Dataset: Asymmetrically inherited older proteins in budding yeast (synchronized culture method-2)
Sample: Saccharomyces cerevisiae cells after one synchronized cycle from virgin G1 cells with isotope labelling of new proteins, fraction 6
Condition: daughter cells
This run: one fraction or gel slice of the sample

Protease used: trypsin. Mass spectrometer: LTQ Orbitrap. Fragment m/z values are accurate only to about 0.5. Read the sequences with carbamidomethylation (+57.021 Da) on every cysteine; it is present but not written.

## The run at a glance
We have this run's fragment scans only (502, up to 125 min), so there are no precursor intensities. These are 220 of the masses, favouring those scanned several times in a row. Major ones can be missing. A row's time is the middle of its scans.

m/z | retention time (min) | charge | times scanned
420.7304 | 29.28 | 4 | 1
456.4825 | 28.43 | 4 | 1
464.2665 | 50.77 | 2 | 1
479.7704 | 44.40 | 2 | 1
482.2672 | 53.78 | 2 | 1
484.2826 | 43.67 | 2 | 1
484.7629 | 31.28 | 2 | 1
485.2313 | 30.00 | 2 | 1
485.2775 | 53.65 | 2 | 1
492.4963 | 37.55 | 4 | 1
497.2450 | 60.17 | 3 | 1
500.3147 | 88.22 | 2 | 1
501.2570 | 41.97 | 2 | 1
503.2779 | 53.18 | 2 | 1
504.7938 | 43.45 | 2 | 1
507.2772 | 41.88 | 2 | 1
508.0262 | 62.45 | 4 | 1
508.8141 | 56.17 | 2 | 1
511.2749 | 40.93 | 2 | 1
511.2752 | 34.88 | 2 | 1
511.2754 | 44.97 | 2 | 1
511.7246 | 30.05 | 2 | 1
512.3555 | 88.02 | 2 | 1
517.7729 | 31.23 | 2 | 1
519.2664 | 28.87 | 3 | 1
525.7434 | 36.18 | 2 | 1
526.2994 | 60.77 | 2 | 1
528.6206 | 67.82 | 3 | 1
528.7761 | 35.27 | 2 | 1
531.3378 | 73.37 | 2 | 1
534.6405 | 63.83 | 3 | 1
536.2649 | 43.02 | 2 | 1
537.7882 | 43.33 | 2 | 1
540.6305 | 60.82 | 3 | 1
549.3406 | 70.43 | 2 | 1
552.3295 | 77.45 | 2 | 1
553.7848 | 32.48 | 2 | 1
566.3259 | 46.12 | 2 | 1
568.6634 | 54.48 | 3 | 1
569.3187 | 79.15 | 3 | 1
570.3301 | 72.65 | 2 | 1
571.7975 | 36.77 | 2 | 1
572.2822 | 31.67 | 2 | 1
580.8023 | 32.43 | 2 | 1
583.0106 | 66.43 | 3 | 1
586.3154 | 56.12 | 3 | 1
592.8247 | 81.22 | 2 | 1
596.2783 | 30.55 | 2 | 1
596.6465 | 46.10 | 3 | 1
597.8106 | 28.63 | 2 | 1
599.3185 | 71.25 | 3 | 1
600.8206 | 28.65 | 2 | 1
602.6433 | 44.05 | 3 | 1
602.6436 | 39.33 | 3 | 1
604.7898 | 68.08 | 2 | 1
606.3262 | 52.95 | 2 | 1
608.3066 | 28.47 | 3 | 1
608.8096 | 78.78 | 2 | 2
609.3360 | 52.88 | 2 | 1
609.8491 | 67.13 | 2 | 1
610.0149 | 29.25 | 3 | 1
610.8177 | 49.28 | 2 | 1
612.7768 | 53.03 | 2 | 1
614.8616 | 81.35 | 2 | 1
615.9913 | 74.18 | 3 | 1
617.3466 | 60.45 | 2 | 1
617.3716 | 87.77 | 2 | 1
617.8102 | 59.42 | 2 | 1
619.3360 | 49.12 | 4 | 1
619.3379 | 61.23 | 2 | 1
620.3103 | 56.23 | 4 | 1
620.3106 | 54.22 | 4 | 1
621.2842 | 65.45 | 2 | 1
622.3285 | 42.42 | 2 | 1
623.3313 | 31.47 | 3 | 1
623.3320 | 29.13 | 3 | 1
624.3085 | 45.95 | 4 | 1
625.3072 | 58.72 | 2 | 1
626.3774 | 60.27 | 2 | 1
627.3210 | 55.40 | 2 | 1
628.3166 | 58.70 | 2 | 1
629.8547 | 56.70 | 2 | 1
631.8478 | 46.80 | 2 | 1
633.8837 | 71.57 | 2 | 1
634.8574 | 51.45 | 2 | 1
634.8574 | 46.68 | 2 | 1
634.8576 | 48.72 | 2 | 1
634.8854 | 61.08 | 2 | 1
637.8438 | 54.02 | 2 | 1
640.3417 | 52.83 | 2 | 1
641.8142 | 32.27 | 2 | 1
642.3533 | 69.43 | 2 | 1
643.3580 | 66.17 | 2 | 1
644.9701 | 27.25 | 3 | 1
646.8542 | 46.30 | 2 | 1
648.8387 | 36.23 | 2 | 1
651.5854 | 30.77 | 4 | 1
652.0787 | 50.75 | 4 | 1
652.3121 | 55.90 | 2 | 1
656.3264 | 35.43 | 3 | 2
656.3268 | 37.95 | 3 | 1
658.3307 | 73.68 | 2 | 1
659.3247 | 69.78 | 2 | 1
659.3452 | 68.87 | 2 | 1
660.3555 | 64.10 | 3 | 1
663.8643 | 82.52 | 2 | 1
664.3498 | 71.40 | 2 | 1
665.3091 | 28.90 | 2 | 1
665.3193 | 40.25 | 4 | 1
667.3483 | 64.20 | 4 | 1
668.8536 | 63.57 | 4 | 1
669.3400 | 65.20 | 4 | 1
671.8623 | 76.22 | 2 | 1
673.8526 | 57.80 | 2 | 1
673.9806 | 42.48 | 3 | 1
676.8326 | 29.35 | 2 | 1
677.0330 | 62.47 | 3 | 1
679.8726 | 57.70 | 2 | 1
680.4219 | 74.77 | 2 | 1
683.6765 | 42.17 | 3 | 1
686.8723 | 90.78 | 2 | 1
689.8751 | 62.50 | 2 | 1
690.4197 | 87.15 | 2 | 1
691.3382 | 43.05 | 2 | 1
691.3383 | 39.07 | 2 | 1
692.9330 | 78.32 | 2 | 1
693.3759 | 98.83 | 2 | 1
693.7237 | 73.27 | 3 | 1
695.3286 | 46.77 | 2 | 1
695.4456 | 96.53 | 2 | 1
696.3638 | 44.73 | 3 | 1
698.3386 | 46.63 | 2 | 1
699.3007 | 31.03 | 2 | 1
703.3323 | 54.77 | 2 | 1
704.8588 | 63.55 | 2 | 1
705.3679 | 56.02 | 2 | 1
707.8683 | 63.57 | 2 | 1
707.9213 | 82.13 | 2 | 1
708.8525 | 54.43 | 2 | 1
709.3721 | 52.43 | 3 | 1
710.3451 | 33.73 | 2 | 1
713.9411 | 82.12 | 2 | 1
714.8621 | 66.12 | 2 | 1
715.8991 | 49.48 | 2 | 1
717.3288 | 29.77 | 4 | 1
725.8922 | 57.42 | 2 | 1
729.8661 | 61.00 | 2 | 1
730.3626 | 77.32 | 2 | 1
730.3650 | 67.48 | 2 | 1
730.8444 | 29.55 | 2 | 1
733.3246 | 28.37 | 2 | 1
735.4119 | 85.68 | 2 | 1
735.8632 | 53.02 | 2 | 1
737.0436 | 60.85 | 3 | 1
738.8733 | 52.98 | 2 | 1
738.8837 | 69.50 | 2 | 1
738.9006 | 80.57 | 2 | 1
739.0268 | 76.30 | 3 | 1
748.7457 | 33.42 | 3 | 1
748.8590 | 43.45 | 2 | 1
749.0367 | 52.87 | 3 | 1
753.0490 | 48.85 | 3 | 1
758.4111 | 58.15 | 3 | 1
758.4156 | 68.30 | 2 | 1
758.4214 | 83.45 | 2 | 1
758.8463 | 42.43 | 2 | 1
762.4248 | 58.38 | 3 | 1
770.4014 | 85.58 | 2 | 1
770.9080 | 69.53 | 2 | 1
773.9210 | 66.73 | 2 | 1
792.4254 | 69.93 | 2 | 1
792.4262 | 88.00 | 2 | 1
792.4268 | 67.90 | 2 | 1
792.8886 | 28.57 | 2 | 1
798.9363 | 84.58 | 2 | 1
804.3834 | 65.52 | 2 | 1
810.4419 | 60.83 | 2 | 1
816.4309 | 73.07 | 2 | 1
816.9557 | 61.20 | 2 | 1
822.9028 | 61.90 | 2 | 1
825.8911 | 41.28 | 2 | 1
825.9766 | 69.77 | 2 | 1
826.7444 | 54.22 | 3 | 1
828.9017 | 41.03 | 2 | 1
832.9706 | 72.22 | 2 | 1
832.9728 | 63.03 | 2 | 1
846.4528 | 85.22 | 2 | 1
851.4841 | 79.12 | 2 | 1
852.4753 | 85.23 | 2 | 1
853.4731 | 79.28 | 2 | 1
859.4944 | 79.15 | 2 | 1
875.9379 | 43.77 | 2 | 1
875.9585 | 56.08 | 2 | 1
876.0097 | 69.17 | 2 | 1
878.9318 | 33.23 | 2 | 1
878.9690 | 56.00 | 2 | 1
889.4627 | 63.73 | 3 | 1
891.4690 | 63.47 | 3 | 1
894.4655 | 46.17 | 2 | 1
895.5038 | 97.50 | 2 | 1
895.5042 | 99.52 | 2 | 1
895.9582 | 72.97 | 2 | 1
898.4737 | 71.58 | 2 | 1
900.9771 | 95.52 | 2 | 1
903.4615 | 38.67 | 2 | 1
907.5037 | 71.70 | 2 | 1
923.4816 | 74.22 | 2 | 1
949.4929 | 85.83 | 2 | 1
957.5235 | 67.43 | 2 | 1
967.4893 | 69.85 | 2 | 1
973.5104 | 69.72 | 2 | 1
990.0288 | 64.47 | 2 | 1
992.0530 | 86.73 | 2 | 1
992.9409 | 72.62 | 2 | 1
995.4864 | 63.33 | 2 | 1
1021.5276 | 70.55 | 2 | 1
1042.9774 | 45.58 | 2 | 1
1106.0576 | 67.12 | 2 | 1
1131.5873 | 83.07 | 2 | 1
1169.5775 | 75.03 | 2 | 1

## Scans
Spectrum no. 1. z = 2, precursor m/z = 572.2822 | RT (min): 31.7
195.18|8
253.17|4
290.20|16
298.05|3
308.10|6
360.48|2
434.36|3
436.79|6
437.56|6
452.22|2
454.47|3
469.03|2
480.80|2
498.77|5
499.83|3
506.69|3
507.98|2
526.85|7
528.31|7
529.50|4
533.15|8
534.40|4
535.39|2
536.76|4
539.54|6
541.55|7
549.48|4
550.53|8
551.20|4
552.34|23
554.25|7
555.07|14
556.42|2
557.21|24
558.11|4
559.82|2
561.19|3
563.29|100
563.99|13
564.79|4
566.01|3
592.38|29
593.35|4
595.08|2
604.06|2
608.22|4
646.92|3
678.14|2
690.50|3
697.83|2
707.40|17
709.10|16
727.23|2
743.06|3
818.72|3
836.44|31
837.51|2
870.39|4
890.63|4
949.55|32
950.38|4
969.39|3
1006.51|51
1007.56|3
Possible sequences:
  HGLEDGNFVR (prob. 99%)
Ions assigned:
195.18|8 <b2>
253.17|4 <?>
290.20|16 <b3-H2O>
298.05|3 <?>
308.10|6 <?>
360.48|2 <?>
434.36|3 <?>
436.79|6 <?>
437.56|6 <?>
452.22|2 <?>
454.47|3 <?>
469.03|2 <?>
480.80|2 <?>
498.77|5 <?>
499.83|3 <?>
506.69|3 <?>
507.98|2 <?>
526.85|7 <?>
528.31|7 <?>
529.50|4 <?>
533.15|8 <?>
534.40|4 <?>
535.39|2 <y4>
536.76|4 <?>
539.54|6 <?>
541.55|7 <?>
549.48|4 <?>
550.53|8 <?>
551.20|4 <?>
552.34|23 <b5>
554.25|7 <?>
555.07|14 <?>
556.42|2 <?>
557.21|24 <?>
558.11|4 <?>
559.82|2 <?>
561.19|3 <?>
563.29|100 <parent-H2O++>
563.99|13 <?>
564.79|4 <?>
566.01|3 <?>
592.38|29 <y5>
593.35|4 <y5 M+1>
595.08|2 <?>
604.06|2 <?>
608.22|4 <?>
646.92|3 <?>
678.14|2 <?>
690.50|3 <?>
697.83|2 <?>
707.40|17 <y6>
709.10|16 <?>
727.23|2 <?>
743.06|3 <?>
818.72|3 <?>
836.44|31 <y7>
837.51|2 <y7 M+1>
870.39|4 <b8>
890.63|4 <?>
949.55|32 <y8>
950.38|4 <y8 M+1>
969.39|3 <?>
1006.51|51 <y9>
1007.56|3 <y9 M+1>

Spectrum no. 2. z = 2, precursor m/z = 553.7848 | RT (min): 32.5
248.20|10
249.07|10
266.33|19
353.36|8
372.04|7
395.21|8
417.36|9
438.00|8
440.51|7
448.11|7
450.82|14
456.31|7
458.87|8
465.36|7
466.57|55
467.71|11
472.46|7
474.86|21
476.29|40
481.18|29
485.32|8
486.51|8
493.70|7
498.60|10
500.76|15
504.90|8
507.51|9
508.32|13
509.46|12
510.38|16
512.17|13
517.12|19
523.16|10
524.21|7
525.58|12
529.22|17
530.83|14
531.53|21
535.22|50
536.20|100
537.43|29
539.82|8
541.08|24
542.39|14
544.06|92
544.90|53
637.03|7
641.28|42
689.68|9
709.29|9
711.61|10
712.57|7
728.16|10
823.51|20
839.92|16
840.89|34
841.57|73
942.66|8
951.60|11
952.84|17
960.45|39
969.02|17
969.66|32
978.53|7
Possible sequences:
  HQEMDSILK(+6) (prob. 98%)
Ions assigned:
248.20|10 <b2-H2O>
249.07|10 <b2-NH3>
266.33|19 <y2 or b2>
353.36|8 <?>
372.04|7 <?>
395.21|8 <b3>
417.36|9 <?>
438.00|8 <?>
440.51|7 <?>
448.11|7 <?>
450.82|14 <?>
456.31|7 <?>
458.87|8 <?>
465.36|7 <?>
466.57|55 <y4>
467.71|11 <y4 M+1>
472.46|7 <?>
474.86|21 <?>
476.29|40 <?>
481.18|29 <?>
485.32|8 <y8++>
486.51|8 <?>
493.70|7 <?>
498.60|10 <?>
500.76|15 <?>
504.90|8 <?>
507.51|9 <?>
508.32|13 <b4-H2O>
509.46|12 <?>
510.38|16 <?>
512.17|13 <?>
517.12|19 <?>
523.16|10 <?>
524.21|7 <?>
525.58|12 <?>
529.22|17 <?>
530.83|14 <?>
531.53|21 <?>
535.22|50 <?>
536.20|100 <?>
537.43|29 <?>
539.82|8 <?>
541.08|24 <?>
542.39|14 <?>
544.06|92 <?>
544.90|53 <?>
637.03|7 <?>
641.28|42 <b5>
689.68|9 <?>
709.29|9 <?>
711.61|10 <?>
712.57|7 <?>
728.16|10 <?>
823.51|20 <b7-H2O or y7-H2O>
839.92|16 <?>
840.89|34 <?>
841.57|73 <y7>
942.66|8 <?>
951.60|11 <y8-H2O>
952.84|17 <?>
960.45|39 <?>
969.02|17 <?>
969.66|32 <y8>
978.53|7 <?>

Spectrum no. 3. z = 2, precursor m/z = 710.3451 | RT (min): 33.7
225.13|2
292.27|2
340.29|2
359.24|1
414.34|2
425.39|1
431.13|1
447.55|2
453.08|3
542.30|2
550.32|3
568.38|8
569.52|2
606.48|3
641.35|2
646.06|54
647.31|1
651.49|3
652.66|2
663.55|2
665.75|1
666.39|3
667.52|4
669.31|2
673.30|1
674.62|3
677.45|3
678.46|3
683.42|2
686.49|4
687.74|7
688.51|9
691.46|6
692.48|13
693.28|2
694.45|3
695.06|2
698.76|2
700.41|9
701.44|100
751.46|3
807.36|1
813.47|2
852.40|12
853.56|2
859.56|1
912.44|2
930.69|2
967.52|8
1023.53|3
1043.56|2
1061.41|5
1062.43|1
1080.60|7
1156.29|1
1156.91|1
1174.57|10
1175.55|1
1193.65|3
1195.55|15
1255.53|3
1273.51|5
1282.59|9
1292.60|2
Possible sequences:
  HSDLDTSSSMIVK (prob. 99%)
Ions assigned:
225.13|2 <b2>
292.27|2 <?>
340.29|2 <?>
359.24|1 <y3>
414.34|2 <?>
425.39|1 <?>
431.13|1 <?>
447.55|2 <?>
453.08|3 <b4>
542.30|2 <?>
550.32|3 <b5-H2O>
568.38|8 <b5>
569.52|2 <b5 M+1>
606.48|3 <?>
641.35|2 <?>
646.06|54 <?>
647.31|1 <?>
651.49|3 <?>
652.66|2 <?>
663.55|2 <?>
665.75|1 <?>
666.39|3 <?>
667.52|4 <?>
669.31|2 <b6>
673.30|1 <?>
674.62|3 <?>
677.45|3 <?>
678.46|3 <?>
683.42|2 <?>
686.49|4 <?>
687.74|7 <?>
688.51|9 <?>
691.46|6 <?>
692.48|13 <?>
693.28|2 <?>
694.45|3 <?>
695.06|2 <?>
698.76|2 <?>
700.41|9 <?>
701.44|100 <parent-H2O++>
751.46|3 <y7>
807.36|1 <?>
813.47|2 <?>
852.40|12 <y8>
853.56|2 <y8 M+1>
859.56|1 <?>
912.44|2 <b9-H2O>
930.69|2 <?>
967.52|8 <y9>
1023.53|3 <?>
1043.56|2 <?>
1061.41|5 <b10>
1062.43|1 <b10 M+1>
1080.60|7 <y10>
1156.29|1 <?>
1156.91|1 <?>
1174.57|10 <b11>
1175.55|1 <b11 M+1>
1193.65|3 <?>
1195.55|15 <y11>
1255.53|3 <b12-H2O>
1273.51|5 <b12>
1282.59|9 <y12>
1292.60|2 <?>

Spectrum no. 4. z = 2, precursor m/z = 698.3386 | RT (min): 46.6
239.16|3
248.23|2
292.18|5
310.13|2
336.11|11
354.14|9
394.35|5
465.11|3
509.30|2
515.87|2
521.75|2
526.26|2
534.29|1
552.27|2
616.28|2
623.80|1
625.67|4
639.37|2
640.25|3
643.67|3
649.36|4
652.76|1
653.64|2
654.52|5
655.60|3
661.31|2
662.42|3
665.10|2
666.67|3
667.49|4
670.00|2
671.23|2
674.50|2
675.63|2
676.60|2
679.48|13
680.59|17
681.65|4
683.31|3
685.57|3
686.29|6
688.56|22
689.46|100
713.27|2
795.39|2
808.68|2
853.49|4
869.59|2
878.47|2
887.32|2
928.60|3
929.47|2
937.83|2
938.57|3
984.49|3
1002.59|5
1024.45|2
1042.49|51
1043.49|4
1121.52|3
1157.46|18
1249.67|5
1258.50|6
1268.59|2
Possible sequences:
  HTDPTFGMDLQK(+6) (prob. 99%)
Ions assigned:
239.16|3 <b2>
248.23|2 <?>
292.18|5 <?>
310.13|2 <?>
336.11|11 <b3-H2O>
354.14|9 <b3>
394.35|5 <y3>
465.11|3 <?>
509.30|2 <y4>
515.87|2 <?>
521.75|2 <y9++>
526.26|2 <?>
534.29|1 <?>
552.27|2 <b5>
616.28|2 <?>
623.80|1 <?>
625.67|4 <?>
639.37|2 <?>
640.25|3 <y5>
643.67|3 <?>
649.36|4 <?>
652.76|1 <?>
653.64|2 <?>
654.52|5 <?>
655.60|3 <?>
661.31|2 <?>
662.42|3 <?>
665.10|2 <?>
666.67|3 <?>
667.49|4 <?>
670.00|2 <?>
671.23|2 <a6>
674.50|2 <?>
675.63|2 <?>
676.60|2 <?>
679.48|13 <y6-H2O>
680.59|17 <?>
681.65|4 <?>
683.31|3 <?>
685.57|3 <?>
686.29|6 <?>
688.56|22 <?>
689.46|100 <parent-H2O++>
713.27|2 <?>
795.39|2 <?>
808.68|2 <?>
853.49|4 <?>
869.59|2 <?>
878.47|2 <?>
887.32|2 <b8>
928.60|3 <y8-NH3>
929.47|2 <y8-NH3 M+1>
937.83|2 <?>
938.57|3 <?>
984.49|3 <b9-H2O>
1002.59|5 <b9>
1024.45|2 <y9-H2O>
1042.49|51 <y9>
1043.49|4 <y9 M+1>
1121.52|3 <?>
1157.46|18 <y10>
1249.67|5 <?>
1258.50|6 <y11>
1268.59|2 <?>

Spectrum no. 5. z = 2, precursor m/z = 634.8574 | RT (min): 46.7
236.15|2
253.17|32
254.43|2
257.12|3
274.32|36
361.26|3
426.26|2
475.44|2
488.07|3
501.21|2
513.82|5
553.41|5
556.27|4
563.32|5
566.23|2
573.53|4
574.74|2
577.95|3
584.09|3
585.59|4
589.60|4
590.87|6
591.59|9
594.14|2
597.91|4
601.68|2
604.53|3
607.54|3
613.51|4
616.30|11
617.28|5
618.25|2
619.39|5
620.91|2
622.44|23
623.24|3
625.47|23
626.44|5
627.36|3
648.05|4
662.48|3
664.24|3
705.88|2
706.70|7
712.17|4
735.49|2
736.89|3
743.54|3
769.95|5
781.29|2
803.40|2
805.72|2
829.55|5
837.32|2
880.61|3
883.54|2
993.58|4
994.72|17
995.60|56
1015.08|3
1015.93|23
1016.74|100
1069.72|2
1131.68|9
Possible sequences:
  HDPNVVLVDVR(+6) (prob. 95%)
Ions assigned:
236.15|2 <?>
253.17|32 <b2>
254.43|2 <?>
257.12|3 <?>
274.32|36 <?>
361.26|3 <?>
426.26|2 <?>
475.44|2 <?>
488.07|3 <?>
501.21|2 <?>
513.82|5 <?>
553.41|5 <?>
556.27|4 <?>
563.32|5 <b5>
566.23|2 <?>
573.53|4 <?>
574.74|2 <?>
577.95|3 <?>
584.09|3 <?>
585.59|4 <?>
589.60|4 <?>
590.87|6 <?>
591.59|9 <?>
594.14|2 <?>
597.91|4 <?>
601.68|2 <?>
604.53|3 <?>
607.54|3 <y5>
613.51|4 <?>
616.30|11 <?>
617.28|5 <?>
618.25|2 <?>
619.39|5 <?>
620.91|2 <?>
622.44|23 <?>
623.24|3 <?>
625.47|23 <?>
626.44|5 <?>
627.36|3 <?>
648.05|4 <?>
662.48|3 <b6>
664.24|3 <?>
705.88|2 <?>
706.70|7 <?>
712.17|4 <?>
735.49|2 <?>
736.89|3 <?>
743.54|3 <?>
769.95|5 <?>
781.29|2 <?>
803.40|2 <?>
805.72|2 <y7>
829.55|5 <?>
837.32|2 <?>
880.61|3 <?>
883.54|2 <?>
993.58|4 <?>
994.72|17 <?>
995.60|56 <?>
1015.08|3 <?>
1015.93|23 <?>
1016.74|100 <y9>
1069.72|2 <?>
1131.68|9 <y10>

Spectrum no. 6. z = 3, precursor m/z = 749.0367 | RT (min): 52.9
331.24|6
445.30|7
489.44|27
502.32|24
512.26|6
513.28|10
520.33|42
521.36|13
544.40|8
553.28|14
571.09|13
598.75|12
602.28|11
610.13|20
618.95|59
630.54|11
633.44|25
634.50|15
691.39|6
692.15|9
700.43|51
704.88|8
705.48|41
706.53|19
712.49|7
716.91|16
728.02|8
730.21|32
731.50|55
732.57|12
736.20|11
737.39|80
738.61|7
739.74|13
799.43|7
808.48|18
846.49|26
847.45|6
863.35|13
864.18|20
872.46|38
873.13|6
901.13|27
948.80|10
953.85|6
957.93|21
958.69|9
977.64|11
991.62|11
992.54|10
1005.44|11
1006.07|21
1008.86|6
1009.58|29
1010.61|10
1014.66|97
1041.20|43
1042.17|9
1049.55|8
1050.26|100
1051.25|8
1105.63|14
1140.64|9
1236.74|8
Possible sequences:
  HPTVATEQLQMYDTQGNLAK (prob. 99%)
Ions assigned:
331.24|6 <y3>
445.30|7 <y4>
489.44|27 <b9++>
502.32|24 <y5>
512.26|6 <?>
513.28|10 <?>
520.33|42 <?>
521.36|13 <?>
544.40|8 <b10-H2O++>
553.28|14 <b10++>
571.09|13 <y10++>
598.75|12 <?>
602.28|11 <?>
610.13|20 <?>
618.95|59 <b11++>
630.54|11 <y6>
633.44|25 <?>
634.50|15 <?>
691.39|6 <?>
692.15|9 <?>
700.43|51 <b12++>
704.88|8 <?>
705.48|41 <?>
706.53|19 <?>
712.49|7 <?>
716.91|16 <?>
728.02|8 <?>
730.21|32 <?>
731.50|55 <y7>
732.57|12 <y7 M+1>
736.20|11 <?>
737.39|80 <?>
738.61|7 <?>
739.74|13 <?>
799.43|7 <b14-H2O++>
808.48|18 <b14++>
846.49|26 <y8>
847.45|6 <?>
863.35|13 <?>
864.18|20 <?>
872.46|38 <b15++>
873.13|6 <?>
901.13|27 <b16++>
948.80|10 <?>
953.85|6 <?>
957.93|21 <b17++>
958.69|9 <?>
977.64|11 <b9>
991.62|11 <?>
992.54|10 <?>
1005.44|11 <?>
1006.07|21 <?>
1008.86|6 <?>
1009.58|29 <y9>
1010.61|10 <y9 M+1>
1014.66|97 <b18++>
1041.20|43 <b19-H2O++>
1042.17|9 <?>
1049.55|8 <?>
1050.26|100 <b19++>
1051.25|8 <?>
1105.63|14 <b10>
1140.64|9 <y10>
1236.74|8 <b11>

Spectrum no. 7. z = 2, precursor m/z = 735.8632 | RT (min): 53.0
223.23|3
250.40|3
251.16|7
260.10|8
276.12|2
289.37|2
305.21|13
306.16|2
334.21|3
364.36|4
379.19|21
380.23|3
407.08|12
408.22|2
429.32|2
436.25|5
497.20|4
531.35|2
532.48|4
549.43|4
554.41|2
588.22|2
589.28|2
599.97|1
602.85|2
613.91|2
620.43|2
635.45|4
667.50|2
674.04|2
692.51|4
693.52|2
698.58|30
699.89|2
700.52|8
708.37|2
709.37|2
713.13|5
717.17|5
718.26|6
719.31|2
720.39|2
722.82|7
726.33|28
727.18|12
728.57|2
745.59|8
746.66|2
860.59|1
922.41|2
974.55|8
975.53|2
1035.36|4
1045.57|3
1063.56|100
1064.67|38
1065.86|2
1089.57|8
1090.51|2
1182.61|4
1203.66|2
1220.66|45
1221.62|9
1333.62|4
Possible sequences:
  HIMDNDPVLFNR (prob. 99%)
Ions assigned:
223.23|3 <a2>
250.40|3 <?>
251.16|7 <b2>
260.10|8 <?>
276.12|2 <?>
289.37|2 <y2>
305.21|13 <?>
306.16|2 <?>
334.21|3 <?>
364.36|4 <?>
379.19|21 <?>
380.23|3 <?>
407.08|12 <?>
408.22|2 <?>
429.32|2 <?>
436.25|5 <y3>
497.20|4 <b4>
531.35|2 <y4-H2O>
532.48|4 <?>
549.43|4 <y4>
554.41|2 <?>
588.22|2 <?>
589.28|2 <?>
599.97|1 <?>
602.85|2 <?>
613.91|2 <?>
620.43|2 <?>
635.45|4 <?>
667.50|2 <?>
674.04|2 <?>
692.51|4 <?>
693.52|2 <?>
698.58|30 <?>
699.89|2 <?>
700.52|8 <?>
708.37|2 <b6-H2O>
709.37|2 <b6-NH3>
713.13|5 <?>
717.17|5 <?>
718.26|6 <?>
719.31|2 <?>
720.39|2 <?>
722.82|7 <?>
726.33|28 <b6>
727.18|12 <?>
728.57|2 <?>
745.59|8 <y6>
746.66|2 <y6 M+1>
860.59|1 <?>
922.41|2 <b8>
974.55|8 <y8>
975.53|2 <y8 M+1>
1035.36|4 <?>
1045.57|3 <?>
1063.56|100 <?>
1064.67|38 <?>
1065.86|2 <?>
1089.57|8 <y9>
1090.51|2 <y9 M+1>
1182.61|4 <b10>
1203.66|2 <?>
1220.66|45 <y10>
1221.62|9 <y10 M+1>
1333.62|4 <y11>

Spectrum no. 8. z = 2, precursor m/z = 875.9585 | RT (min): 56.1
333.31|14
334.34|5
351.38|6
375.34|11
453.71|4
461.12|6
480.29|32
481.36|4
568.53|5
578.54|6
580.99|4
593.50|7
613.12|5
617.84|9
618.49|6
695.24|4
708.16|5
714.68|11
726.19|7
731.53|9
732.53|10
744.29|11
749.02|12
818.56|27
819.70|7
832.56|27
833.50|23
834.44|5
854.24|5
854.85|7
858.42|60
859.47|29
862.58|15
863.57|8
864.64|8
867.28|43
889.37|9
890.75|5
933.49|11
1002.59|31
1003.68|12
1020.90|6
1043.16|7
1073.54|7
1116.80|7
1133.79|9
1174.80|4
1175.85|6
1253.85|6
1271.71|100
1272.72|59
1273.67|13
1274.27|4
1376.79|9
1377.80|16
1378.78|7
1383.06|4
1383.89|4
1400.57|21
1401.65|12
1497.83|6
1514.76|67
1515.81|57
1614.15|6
Possible sequences:
  HVNEPTAIASLQDTVR (prob. 99%)
Ions assigned:
333.31|14 <b3-H2O>
334.34|5 <?>
351.38|6 <b3>
375.34|11 <y3>
453.71|4 <?>
461.12|6 <?>
480.29|32 <b4>
481.36|4 <b4 M+1>
568.53|5 <?>
578.54|6 <?>
580.99|4 <?>
593.50|7 <?>
613.12|5 <?>
617.84|9 <?>
618.49|6 <y5>
695.24|4 <?>
708.16|5 <?>
714.68|11 <?>
726.19|7 <?>
731.53|9 <y6>
732.53|10 <b7-NH3>
744.29|11 <?>
749.02|12 <?>
818.56|27 <y7>
819.70|7 <y7 M+1>
832.56|27 <?>
833.50|23 <?>
834.44|5 <?>
854.24|5 <?>
854.85|7 <?>
858.42|60 <?>
859.47|29 <?>
862.58|15 <b8>
863.57|8 <b8 M+1>
864.64|8 <?>
867.28|43 <parent-H2O++>
889.37|9 <y8>
890.75|5 <?>
933.49|11 <b9>
1002.59|31 <y9>
1003.68|12 <y9 M+1>
1020.90|6 <?>
1043.16|7 <?>
1073.54|7 <y10>
1116.80|7 <?>
1133.79|9 <b11>
1174.80|4 <y11>
1175.85|6 <?>
1253.85|6 <y12-H2O>
1271.71|100 <y12>
1272.72|59 <y12 M+1>
1273.67|13 <?>
1274.27|4 <?>
1376.79|9 <b13>
1377.80|16 <?>
1378.78|7 <?>
1383.06|4 <?>
1383.89|4 <?>
1400.57|21 <y13>
1401.65|12 <y13 M+1>
1497.83|6 <y14-NH3>
1514.76|67 <y14>
1515.81|57 <y14 M+1>
1614.15|6 <?>

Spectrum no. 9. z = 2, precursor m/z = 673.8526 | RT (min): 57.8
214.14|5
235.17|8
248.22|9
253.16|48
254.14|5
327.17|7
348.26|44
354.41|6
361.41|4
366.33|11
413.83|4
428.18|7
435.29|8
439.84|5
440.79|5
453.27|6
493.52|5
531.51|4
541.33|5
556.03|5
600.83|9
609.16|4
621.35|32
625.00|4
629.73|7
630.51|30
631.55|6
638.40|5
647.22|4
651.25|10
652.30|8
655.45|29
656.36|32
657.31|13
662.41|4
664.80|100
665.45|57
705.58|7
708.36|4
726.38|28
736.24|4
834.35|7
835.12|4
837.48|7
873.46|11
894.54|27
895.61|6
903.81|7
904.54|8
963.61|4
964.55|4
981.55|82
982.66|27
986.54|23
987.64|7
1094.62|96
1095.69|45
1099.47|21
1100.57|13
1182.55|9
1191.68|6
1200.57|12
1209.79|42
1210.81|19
Possible sequences:
  HDISGTDFLLTK (prob. 99%)
Ions assigned:
214.14|5 <?>
235.17|8 <b2-H2O>
248.22|9 <y2>
253.16|48 <b2>
254.14|5 <?>
327.17|7 <?>
348.26|44 <b3-H2O>
354.41|6 <?>
361.41|4 <y3>
366.33|11 <b3>
413.83|4 <?>
428.18|7 <?>
435.29|8 <b4-H2O>
439.84|5 <?>
440.79|5 <?>
453.27|6 <b4>
493.52|5 <?>
531.51|4 <?>
541.33|5 <?>
556.03|5 <?>
600.83|9 <b11++>
609.16|4 <?>
621.35|32 <y5>
625.00|4 <?>
629.73|7 <?>
630.51|30 <?>
631.55|6 <?>
638.40|5 <?>
647.22|4 <?>
651.25|10 <?>
652.30|8 <?>
655.45|29 <?>
656.36|32 <?>
657.31|13 <?>
662.41|4 <?>
664.80|100 <parent-H2O++>
665.45|57 <?>
705.58|7 <?>
708.36|4 <b7-H2O>
726.38|28 <b7>
736.24|4 <?>
834.35|7 <?>
835.12|4 <?>
837.48|7 <y7>
873.46|11 <b8>
894.54|27 <y8>
895.61|6 <y8 M+1>
903.81|7 <?>
904.54|8 <?>
963.61|4 <y9-H2O>
964.55|4 <?>
981.55|82 <y9>
982.66|27 <y9 M+1>
986.54|23 <b9>
987.64|7 <b9 M+1>
1094.62|96 <y10>
1095.69|45 <y10 M+1>
1099.47|21 <b10>
1100.57|13 <b10 M+1>
1182.55|9 <b11-H2O>
1191.68|6 <y11-H2O>
1200.57|12 <b11>
1209.79|42 <y11>
1210.81|19 <y11 M+1>

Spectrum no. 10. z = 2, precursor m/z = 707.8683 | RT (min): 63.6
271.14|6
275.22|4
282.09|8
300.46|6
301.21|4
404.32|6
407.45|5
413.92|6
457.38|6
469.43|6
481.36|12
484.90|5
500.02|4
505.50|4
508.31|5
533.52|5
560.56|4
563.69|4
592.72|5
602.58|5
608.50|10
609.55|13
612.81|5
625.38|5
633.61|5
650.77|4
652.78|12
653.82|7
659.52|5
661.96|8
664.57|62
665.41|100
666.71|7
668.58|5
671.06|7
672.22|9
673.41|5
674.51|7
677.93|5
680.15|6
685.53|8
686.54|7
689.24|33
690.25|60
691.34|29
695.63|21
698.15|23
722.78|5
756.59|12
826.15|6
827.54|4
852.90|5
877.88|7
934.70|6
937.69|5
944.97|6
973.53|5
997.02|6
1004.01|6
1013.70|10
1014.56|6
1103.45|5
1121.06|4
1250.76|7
Possible sequences:
  NSSIDAAFQSLQK(+6) (prob. 80%)
Ions assigned:
271.14|6 <?>
275.22|4 <?>
282.09|8 <?>
300.46|6 <?>
301.21|4 <?>
404.32|6 <?>
407.45|5 <?>
413.92|6 <?>
457.38|6 <?>
469.43|6 <?>
481.36|12 <y4>
484.90|5 <?>
500.02|4 <?>
505.50|4 <?>
508.31|5 <?>
533.52|5 <?>
560.56|4 <?>
563.69|4 <?>
592.72|5 <?>
602.58|5 <?>
608.50|10 <?>
609.55|13 <y5>
612.81|5 <?>
625.38|5 <?>
633.61|5 <?>
650.77|4 <?>
652.78|12 <?>
653.82|7 <?>
659.52|5 <b7>
661.96|8 <?>
664.57|62 <?>
665.41|100 <?>
666.71|7 <?>
668.58|5 <?>
671.06|7 <?>
672.22|9 <?>
673.41|5 <?>
674.51|7 <?>
677.93|5 <?>
680.15|6 <?>
685.53|8 <?>
686.54|7 <?>
689.24|33 <?>
690.25|60 <?>
691.34|29 <?>
695.63|21 <?>
698.15|23 <?>
722.78|5 <?>
756.59|12 <y6>
826.15|6 <?>
827.54|4 <y7>
852.90|5 <?>
877.88|7 <?>
934.70|6 <b9>
937.69|5 <?>
944.97|6 <?>
973.53|5 <?>
997.02|6 <?>
1004.01|6 <?>
1013.70|10 <y9>
1014.56|6 <y9 M+1>
1103.45|5 <?>
1121.06|4 <?>
1250.76|7 <?>

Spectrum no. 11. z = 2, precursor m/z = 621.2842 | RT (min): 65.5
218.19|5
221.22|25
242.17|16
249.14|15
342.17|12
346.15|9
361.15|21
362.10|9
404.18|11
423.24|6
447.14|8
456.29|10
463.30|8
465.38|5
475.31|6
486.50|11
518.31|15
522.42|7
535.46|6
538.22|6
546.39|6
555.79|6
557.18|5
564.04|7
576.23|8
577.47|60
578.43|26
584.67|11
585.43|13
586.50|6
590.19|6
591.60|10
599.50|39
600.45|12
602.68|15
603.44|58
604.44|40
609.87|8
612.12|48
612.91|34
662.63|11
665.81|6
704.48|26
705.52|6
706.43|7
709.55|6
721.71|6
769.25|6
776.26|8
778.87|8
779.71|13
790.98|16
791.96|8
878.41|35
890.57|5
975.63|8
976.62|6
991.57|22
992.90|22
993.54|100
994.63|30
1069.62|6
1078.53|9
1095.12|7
Possible sequences:
  TFDSSWNWAK (prob. 99%)
Ions assigned:
218.19|5 <y2>
221.22|25 <a2>
242.17|16 <?>
249.14|15 <b2>
342.17|12 <?>
346.15|9 <b3-H2O>
361.15|21 <?>
362.10|9 <?>
404.18|11 <y3>
423.24|6 <a4>
447.14|8 <?>
456.29|10 <?>
463.30|8 <?>
465.38|5 <?>
475.31|6 <?>
486.50|11 <?>
518.31|15 <y4>
522.42|7 <?>
535.46|6 <?>
538.22|6 <b5>
546.39|6 <?>
555.79|6 <?>
557.18|5 <?>
564.04|7 <?>
576.23|8 <?>
577.47|60 <?>
578.43|26 <?>
584.67|11 <?>
585.43|13 <?>
586.50|6 <?>
590.19|6 <?>
591.60|10 <?>
599.50|39 <?>
600.45|12 <?>
602.68|15 <?>
603.44|58 <?>
604.44|40 <?>
609.87|8 <?>
612.12|48 <parent-H2O++>
612.91|34 <?>
662.63|11 <?>
665.81|6 <?>
704.48|26 <y5>
705.52|6 <y5 M+1>
706.43|7 <b6-H2O>
709.55|6 <?>
721.71|6 <?>
769.25|6 <?>
776.26|8 <?>
778.87|8 <?>
779.71|13 <?>
790.98|16 <?>
791.96|8 <?>
878.41|35 <y7>
890.57|5 <?>
975.63|8 <?>
976.62|6 <?>
991.57|22 <?>
992.90|22 <?>
993.54|100 <y8>
994.63|30 <y8 M+1>
1069.62|6 <?>
1078.53|9 <b9-NH3>
1095.12|7 <?>

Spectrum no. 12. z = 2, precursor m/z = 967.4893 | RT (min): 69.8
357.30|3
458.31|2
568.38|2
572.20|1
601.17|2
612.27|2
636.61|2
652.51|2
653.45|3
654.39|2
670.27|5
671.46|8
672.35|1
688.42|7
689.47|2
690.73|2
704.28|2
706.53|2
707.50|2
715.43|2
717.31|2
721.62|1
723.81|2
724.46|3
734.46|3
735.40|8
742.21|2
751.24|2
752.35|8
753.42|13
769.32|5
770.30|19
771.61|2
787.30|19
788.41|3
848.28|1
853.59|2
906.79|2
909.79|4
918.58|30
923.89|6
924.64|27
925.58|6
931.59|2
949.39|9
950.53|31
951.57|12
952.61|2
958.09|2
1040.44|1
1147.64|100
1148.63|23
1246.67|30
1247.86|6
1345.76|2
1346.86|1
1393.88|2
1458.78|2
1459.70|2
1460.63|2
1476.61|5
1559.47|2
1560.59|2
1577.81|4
Possible sequences:
  SDANSNVVPVGCLYTPLK (prob. 99%)
Ions assigned:
357.30|3 <y3>
458.31|2 <?>
568.38|2 <?>
572.20|1 <?>
601.17|2 <?>
612.27|2 <?>
636.61|2 <?>
652.51|2 <?>
653.45|3 <?>
654.39|2 <?>
670.27|5 <b7-H2O>
671.46|8 <b7-NH3>
672.35|1 <b7-NH3 M+1>
688.42|7 <b7>
689.47|2 <b7 M+1>
690.73|2 <?>
704.28|2 <?>
706.53|2 <?>
707.50|2 <?>
715.43|2 <?>
717.31|2 <y6-NH3>
721.62|1 <?>
723.81|2 <?>
724.46|3 <?>
734.46|3 <y6>
735.40|8 <?>
742.21|2 <?>
751.24|2 <?>
752.35|8 <?>
753.42|13 <?>
769.32|5 <b8-H2O>
770.30|19 <b8-NH3>
771.61|2 <?>
787.30|19 <b8>
788.41|3 <b8 M+1>
848.28|1 <?>
853.59|2 <?>
906.79|2 <?>
909.79|4 <?>
918.58|30 <?>
923.89|6 <y17++>
924.64|27 <?>
925.58|6 <?>
931.59|2 <?>
949.39|9 <?>
950.53|31 <?>
951.57|12 <?>
952.61|2 <?>
958.09|2 <?>
1040.44|1 <?>
1147.64|100 <y10>
1148.63|23 <y10 M+1>
1246.67|30 <y11>
1247.86|6 <y11 M+1>
1345.76|2 <y12>
1346.86|1 <y12 M+1>
1393.88|2 <?>
1458.78|2 <?>
1459.70|2 <?>
1460.63|2 <?>
1476.61|5 <b14>
1559.47|2 <?>
1560.59|2 <?>
1577.81|4 <b15>

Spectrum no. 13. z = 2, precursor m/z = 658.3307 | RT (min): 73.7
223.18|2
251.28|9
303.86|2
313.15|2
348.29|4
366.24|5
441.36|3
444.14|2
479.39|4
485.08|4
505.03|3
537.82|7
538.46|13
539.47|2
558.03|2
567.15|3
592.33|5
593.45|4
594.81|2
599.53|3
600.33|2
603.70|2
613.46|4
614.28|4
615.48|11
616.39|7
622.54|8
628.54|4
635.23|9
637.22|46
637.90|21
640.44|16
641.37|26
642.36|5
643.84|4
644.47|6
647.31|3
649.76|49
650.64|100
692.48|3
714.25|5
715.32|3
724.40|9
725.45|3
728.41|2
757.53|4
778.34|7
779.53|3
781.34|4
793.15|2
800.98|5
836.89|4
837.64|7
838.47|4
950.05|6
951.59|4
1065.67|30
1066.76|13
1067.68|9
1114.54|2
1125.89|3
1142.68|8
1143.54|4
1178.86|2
Possible sequences:
  HLDLIADMMTR (prob. 98%)
Ions assigned:
223.18|2 <a2>
251.28|9 <b2>
303.86|2 <?>
313.15|2 <?>
348.29|4 <b3-H2O>
366.24|5 <b3>
441.36|3 <?>
444.14|2 <?>
479.39|4 <b4>
485.08|4 <?>
505.03|3 <?>
537.82|7 <?>
538.46|13 <y4>
539.47|2 <y4 M+1>
558.03|2 <?>
567.15|3 <?>
592.33|5 <b5>
593.45|4 <?>
594.81|2 <?>
599.53|3 <?>
600.33|2 <?>
603.70|2 <?>
613.46|4 <?>
614.28|4 <?>
615.48|11 <?>
616.39|7 <?>
622.54|8 <?>
628.54|4 <?>
635.23|9 <y5-H2O>
637.22|46 <?>
637.90|21 <?>
640.44|16 <?>
641.37|26 <?>
642.36|5 <?>
643.84|4 <?>
644.47|6 <?>
647.31|3 <?>
649.76|49 <parent-H2O++>
650.64|100 <?>
692.48|3 <?>
714.25|5 <?>
715.32|3 <?>
724.40|9 <y6>
725.45|3 <y6 M+1>
728.41|2 <?>
757.53|4 <?>
778.34|7 <?>
779.53|3 <?>
781.34|4 <?>
793.15|2 <?>
800.98|5 <?>
836.89|4 <?>
837.64|7 <?>
838.47|4 <?>
950.05|6 <?>
951.59|4 <?>
1065.67|30 <y9>
1066.76|13 <y9 M+1>
1067.68|9 <?>
1114.54|2 <?>
1125.89|3 <?>
1142.68|8 <?>
1143.54|4 <?>
1178.86|2 <?>

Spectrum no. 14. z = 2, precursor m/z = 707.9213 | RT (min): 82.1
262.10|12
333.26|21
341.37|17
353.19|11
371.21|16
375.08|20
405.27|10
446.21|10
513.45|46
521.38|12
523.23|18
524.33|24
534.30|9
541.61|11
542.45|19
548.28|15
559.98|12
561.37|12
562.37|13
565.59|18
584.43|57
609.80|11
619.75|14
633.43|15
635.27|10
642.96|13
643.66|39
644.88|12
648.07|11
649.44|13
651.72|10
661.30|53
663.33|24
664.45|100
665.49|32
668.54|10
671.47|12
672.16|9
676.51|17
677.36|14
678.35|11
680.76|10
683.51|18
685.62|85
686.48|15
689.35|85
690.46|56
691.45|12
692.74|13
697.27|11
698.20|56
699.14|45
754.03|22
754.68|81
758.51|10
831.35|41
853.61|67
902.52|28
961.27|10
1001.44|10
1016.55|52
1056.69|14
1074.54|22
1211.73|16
Possible sequences:
  LDGIYVGIAPLVGK (prob. 99%)
Ions assigned:
262.10|12 <?>
333.26|21 <?>
341.37|17 <?>
353.19|11 <?>
371.21|16 <a4>
375.08|20 <?>
405.27|10 <?>
446.21|10 <?>
513.45|46 <y5>
521.38|12 <?>
523.23|18 <?>
524.33|24 <?>
534.30|9 <a5>
541.61|11 <?>
542.45|19 <?>
548.28|15 <?>
559.98|12 <?>
561.37|12 <?>
562.37|13 <b5>
565.59|18 <y11++>
584.43|57 <y6>
609.80|11 <?>
619.75|14 <?>
633.43|15 <a6>
635.27|10 <?>
642.96|13 <?>
643.66|39 <?>
644.88|12 <?>
648.07|11 <?>
649.44|13 <?>
651.72|10 <?>
661.30|53 <b6>
663.33|24 <?>
664.45|100 <?>
665.49|32 <?>
668.54|10 <?>
671.47|12 <?>
672.16|9 <?>
676.51|17 <?>
677.36|14 <?>
678.35|11 <?>
680.76|10 <?>
683.51|18 <?>
685.62|85 <?>
686.48|15 <?>
689.35|85 <?>
690.46|56 <?>
691.45|12 <?>
692.74|13 <?>
697.27|11 <?>
698.20|56 <?>
699.14|45 <?>
754.03|22 <?>
754.68|81 <y8>
758.51|10 <?>
831.35|41 <b8>
853.61|67 <y9>
902.52|28 <b9>
961.27|10 <?>
1001.44|10 <?>
1016.55|52 <y10>
1056.69|14 <?>
1074.54|22 <?>
1211.73|16 <b12>

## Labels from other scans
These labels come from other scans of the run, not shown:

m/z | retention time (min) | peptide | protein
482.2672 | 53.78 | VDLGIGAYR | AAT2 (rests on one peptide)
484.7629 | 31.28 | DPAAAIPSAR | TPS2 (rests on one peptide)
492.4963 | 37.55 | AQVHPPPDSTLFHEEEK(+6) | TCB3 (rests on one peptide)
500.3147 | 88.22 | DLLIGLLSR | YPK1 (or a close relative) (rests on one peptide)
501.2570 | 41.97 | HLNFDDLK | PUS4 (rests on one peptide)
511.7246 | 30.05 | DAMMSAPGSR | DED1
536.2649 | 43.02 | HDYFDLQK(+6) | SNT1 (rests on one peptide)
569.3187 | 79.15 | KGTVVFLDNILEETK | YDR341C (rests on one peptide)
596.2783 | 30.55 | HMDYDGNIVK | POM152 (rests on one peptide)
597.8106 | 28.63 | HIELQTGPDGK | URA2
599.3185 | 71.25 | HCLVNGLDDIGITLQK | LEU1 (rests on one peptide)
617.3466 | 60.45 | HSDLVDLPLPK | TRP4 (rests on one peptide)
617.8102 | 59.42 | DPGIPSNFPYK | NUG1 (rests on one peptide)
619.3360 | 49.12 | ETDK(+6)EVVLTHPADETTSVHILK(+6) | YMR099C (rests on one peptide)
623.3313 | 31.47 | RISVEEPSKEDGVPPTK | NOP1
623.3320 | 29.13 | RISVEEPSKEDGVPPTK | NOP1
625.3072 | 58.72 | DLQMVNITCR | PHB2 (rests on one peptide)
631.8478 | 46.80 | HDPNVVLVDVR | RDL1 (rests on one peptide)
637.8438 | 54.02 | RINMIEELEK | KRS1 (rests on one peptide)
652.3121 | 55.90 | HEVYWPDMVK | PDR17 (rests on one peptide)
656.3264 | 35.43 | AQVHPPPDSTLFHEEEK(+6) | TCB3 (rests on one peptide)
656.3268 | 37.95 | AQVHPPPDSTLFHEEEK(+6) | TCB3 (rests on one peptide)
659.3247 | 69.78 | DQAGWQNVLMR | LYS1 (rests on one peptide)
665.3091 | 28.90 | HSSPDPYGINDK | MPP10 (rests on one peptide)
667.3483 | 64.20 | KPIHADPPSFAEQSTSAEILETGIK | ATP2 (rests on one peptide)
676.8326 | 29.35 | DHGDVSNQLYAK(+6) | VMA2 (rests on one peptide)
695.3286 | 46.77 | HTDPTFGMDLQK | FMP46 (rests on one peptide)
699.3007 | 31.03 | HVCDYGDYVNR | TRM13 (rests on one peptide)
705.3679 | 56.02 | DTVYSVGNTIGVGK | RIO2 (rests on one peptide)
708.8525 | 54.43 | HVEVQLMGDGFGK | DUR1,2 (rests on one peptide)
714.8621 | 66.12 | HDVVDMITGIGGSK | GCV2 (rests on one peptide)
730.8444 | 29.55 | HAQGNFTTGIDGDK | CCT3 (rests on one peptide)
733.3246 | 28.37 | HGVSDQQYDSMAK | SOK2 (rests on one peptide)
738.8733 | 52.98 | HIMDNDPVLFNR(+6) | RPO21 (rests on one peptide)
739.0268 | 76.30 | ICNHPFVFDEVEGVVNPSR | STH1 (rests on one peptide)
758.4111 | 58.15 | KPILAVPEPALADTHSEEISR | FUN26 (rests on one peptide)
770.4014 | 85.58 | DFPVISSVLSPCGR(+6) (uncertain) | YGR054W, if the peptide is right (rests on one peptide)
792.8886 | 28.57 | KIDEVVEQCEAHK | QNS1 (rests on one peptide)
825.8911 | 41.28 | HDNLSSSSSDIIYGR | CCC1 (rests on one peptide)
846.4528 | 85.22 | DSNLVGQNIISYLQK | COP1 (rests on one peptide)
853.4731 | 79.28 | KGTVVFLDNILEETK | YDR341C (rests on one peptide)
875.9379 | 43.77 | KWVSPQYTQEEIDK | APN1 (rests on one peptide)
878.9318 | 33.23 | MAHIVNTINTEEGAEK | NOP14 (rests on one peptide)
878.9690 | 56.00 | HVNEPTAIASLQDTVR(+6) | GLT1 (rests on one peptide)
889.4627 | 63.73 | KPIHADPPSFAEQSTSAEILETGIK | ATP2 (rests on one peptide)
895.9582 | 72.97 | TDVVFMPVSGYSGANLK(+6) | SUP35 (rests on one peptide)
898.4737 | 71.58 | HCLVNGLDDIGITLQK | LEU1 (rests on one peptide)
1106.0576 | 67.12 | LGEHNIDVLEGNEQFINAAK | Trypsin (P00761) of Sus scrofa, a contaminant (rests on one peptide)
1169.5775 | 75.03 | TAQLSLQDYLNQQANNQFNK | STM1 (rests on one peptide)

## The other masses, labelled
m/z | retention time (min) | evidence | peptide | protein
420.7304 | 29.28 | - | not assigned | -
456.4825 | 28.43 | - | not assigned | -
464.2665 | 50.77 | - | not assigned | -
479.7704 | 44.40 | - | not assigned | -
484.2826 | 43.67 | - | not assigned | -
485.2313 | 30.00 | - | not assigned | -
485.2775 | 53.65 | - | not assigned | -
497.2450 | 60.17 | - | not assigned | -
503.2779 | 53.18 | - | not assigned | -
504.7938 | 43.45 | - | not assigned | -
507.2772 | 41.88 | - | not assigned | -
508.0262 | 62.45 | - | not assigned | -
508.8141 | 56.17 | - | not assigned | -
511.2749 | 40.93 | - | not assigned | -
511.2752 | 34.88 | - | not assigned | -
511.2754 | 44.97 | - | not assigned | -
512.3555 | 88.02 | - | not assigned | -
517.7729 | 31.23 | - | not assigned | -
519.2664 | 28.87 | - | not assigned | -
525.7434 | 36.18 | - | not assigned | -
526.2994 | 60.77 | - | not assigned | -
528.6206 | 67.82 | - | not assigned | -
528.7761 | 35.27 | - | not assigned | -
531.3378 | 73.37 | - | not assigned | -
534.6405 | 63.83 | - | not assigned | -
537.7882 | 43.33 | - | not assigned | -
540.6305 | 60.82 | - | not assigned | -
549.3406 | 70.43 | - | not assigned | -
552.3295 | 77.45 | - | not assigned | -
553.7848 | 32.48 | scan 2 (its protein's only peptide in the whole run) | HQEMDSILK(+6) | LAS21 (rests on one peptide)
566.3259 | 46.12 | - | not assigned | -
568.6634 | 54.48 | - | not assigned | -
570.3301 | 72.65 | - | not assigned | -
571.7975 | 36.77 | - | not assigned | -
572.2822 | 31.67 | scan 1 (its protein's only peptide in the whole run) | HGLEDGNFVR | UBA1 (rests on one peptide)
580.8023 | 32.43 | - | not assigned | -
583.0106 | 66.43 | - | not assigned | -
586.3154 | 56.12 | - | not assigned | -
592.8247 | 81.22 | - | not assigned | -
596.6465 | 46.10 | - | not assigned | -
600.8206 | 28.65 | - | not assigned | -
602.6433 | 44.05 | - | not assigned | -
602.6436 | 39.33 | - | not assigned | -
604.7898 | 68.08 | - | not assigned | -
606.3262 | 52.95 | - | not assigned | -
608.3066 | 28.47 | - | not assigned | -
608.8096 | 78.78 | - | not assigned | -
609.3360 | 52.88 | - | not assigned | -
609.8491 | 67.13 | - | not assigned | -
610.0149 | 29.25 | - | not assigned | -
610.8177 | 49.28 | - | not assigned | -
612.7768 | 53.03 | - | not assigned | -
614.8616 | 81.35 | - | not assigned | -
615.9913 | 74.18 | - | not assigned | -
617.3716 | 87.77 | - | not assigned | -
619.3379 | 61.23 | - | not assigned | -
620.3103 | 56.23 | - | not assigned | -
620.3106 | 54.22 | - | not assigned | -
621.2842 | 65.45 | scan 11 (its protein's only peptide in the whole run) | TFDSSWNWAK | FAS2 (rests on one peptide)
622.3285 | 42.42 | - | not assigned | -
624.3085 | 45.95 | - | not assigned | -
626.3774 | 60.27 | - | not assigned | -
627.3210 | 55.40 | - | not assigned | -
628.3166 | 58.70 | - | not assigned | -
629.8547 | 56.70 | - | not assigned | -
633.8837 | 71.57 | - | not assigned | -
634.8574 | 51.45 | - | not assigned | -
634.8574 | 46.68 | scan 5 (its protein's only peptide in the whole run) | HDPNVVLVDVR(+6) | RDL1 (rests on one peptide)
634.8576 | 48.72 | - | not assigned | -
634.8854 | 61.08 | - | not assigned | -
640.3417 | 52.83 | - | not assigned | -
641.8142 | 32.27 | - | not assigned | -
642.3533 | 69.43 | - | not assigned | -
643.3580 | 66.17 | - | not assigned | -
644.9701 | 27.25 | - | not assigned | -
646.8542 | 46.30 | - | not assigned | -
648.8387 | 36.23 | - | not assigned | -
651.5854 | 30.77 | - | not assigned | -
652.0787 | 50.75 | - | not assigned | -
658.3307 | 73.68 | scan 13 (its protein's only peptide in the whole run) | HLDLIADMMTR | RPA190 (rests on one peptide)
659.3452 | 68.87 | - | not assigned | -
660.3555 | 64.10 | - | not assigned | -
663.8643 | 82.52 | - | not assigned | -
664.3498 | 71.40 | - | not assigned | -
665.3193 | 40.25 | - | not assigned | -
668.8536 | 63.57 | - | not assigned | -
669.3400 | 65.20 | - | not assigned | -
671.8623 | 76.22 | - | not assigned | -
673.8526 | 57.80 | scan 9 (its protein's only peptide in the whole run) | HDISGTDFLLTK | TAF1 (rests on one peptide)
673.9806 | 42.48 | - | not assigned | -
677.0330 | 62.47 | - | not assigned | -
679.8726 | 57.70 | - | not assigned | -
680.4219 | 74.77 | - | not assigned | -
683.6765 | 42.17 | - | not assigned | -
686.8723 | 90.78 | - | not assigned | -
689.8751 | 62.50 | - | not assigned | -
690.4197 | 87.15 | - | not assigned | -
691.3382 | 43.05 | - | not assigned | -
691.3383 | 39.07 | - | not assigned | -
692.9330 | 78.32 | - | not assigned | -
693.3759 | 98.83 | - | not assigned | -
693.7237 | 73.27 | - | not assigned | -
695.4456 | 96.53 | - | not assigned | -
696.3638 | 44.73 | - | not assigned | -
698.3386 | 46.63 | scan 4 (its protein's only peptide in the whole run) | HTDPTFGMDLQK(+6) | FMP46 (rests on one peptide)
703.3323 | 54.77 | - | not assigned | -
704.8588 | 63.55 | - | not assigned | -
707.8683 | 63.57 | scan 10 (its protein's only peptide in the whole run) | NSSIDAAFQSLQK(+6) (uncertain) | ATP5, if the peptide is right (rests on one peptide)
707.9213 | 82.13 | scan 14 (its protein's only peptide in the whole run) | LDGIYVGIAPLVGK | TOM70 (rests on one peptide)
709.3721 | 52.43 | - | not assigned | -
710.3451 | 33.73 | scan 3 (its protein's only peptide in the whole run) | HSDLDTSSSMIVK | UTP20 (rests on one peptide)
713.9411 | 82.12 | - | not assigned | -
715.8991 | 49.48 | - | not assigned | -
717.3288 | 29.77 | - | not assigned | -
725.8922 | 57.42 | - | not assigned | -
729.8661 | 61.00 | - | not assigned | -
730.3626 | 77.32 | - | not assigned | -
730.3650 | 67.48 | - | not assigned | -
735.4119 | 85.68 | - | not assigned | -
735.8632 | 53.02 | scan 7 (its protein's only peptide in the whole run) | HIMDNDPVLFNR | RPO21 (rests on one peptide)
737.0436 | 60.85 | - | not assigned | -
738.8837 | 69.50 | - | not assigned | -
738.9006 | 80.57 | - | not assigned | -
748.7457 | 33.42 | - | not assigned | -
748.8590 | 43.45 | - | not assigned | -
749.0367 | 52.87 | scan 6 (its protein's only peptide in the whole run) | HPTVATEQLQMYDTQGNLAK | RAT1 (rests on one peptide)
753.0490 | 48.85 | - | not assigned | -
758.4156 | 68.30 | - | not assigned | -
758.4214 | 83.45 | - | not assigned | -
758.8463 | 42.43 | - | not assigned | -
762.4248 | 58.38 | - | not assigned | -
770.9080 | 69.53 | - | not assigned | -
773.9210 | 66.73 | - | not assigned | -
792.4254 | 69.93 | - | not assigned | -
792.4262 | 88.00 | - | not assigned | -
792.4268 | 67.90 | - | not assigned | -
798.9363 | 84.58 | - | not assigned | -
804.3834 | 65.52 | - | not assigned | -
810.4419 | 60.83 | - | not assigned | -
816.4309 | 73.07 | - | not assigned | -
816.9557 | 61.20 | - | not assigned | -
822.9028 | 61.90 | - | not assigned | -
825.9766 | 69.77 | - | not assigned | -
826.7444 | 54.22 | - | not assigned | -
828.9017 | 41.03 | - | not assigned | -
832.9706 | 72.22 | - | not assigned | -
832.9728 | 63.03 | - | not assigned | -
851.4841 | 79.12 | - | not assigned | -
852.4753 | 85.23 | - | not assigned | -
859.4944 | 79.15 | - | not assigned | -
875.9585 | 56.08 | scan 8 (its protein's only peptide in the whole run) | HVNEPTAIASLQDTVR | GLT1 (rests on one peptide)
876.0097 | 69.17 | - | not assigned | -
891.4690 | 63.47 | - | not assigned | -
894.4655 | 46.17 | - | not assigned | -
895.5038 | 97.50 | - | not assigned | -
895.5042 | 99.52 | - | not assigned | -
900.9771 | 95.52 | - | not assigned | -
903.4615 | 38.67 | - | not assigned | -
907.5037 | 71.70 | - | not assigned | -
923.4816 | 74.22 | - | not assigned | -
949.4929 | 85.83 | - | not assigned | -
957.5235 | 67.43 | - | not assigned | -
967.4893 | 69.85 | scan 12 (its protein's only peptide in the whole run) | SDANSNVVPVGCLYTPLK | SEC23 (rests on one peptide)
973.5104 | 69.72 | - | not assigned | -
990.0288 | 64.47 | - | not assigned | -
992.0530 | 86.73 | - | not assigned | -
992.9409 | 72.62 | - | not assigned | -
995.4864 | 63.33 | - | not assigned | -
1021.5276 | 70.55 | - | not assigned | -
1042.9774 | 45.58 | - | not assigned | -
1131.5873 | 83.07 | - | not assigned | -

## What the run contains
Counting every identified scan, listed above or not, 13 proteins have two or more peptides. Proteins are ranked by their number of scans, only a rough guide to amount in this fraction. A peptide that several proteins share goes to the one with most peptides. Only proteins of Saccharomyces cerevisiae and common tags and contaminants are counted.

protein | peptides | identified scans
ATP synthase subunit alpha, mitochondrial (ATP1, P07251) | 2 | 9
rRNA 2'-O-methyltransferase fibrillarin (NOP1, P15646) | 2 | 6
Hexokinase-1 (HXK1, P04806) | 3 | 5
Pyruvate decarboxylase isozyme 1 (PDC1, P06169) | 2 | 5
Elongation factor 2 (EFT1, P32324) | 2 | 2
Small COPII coat GTPase SAR1 (SAR1, P20606) | 2 | 2
ATP-dependent RNA helicase DED1 (DED1, P06634) | 2 | 2
S-adenosylmethionine synthase 1 (SAM1, P10659) (or a close relative) | 2 | 2
Adenosine kinase (ADO1, P47143) | 2 | 2
Mannose-1-phosphate guanyltransferase (PSA1, P41940) | 2 | 2
Multifunctional protein URA2 (URA2, P07259) | 2 | 2
Import motor subunit, mitochondrial (SSC1, P0CS90) | 2 | 2
Phosphoglycerate kinase (PGK1, P00560) | 2 | 2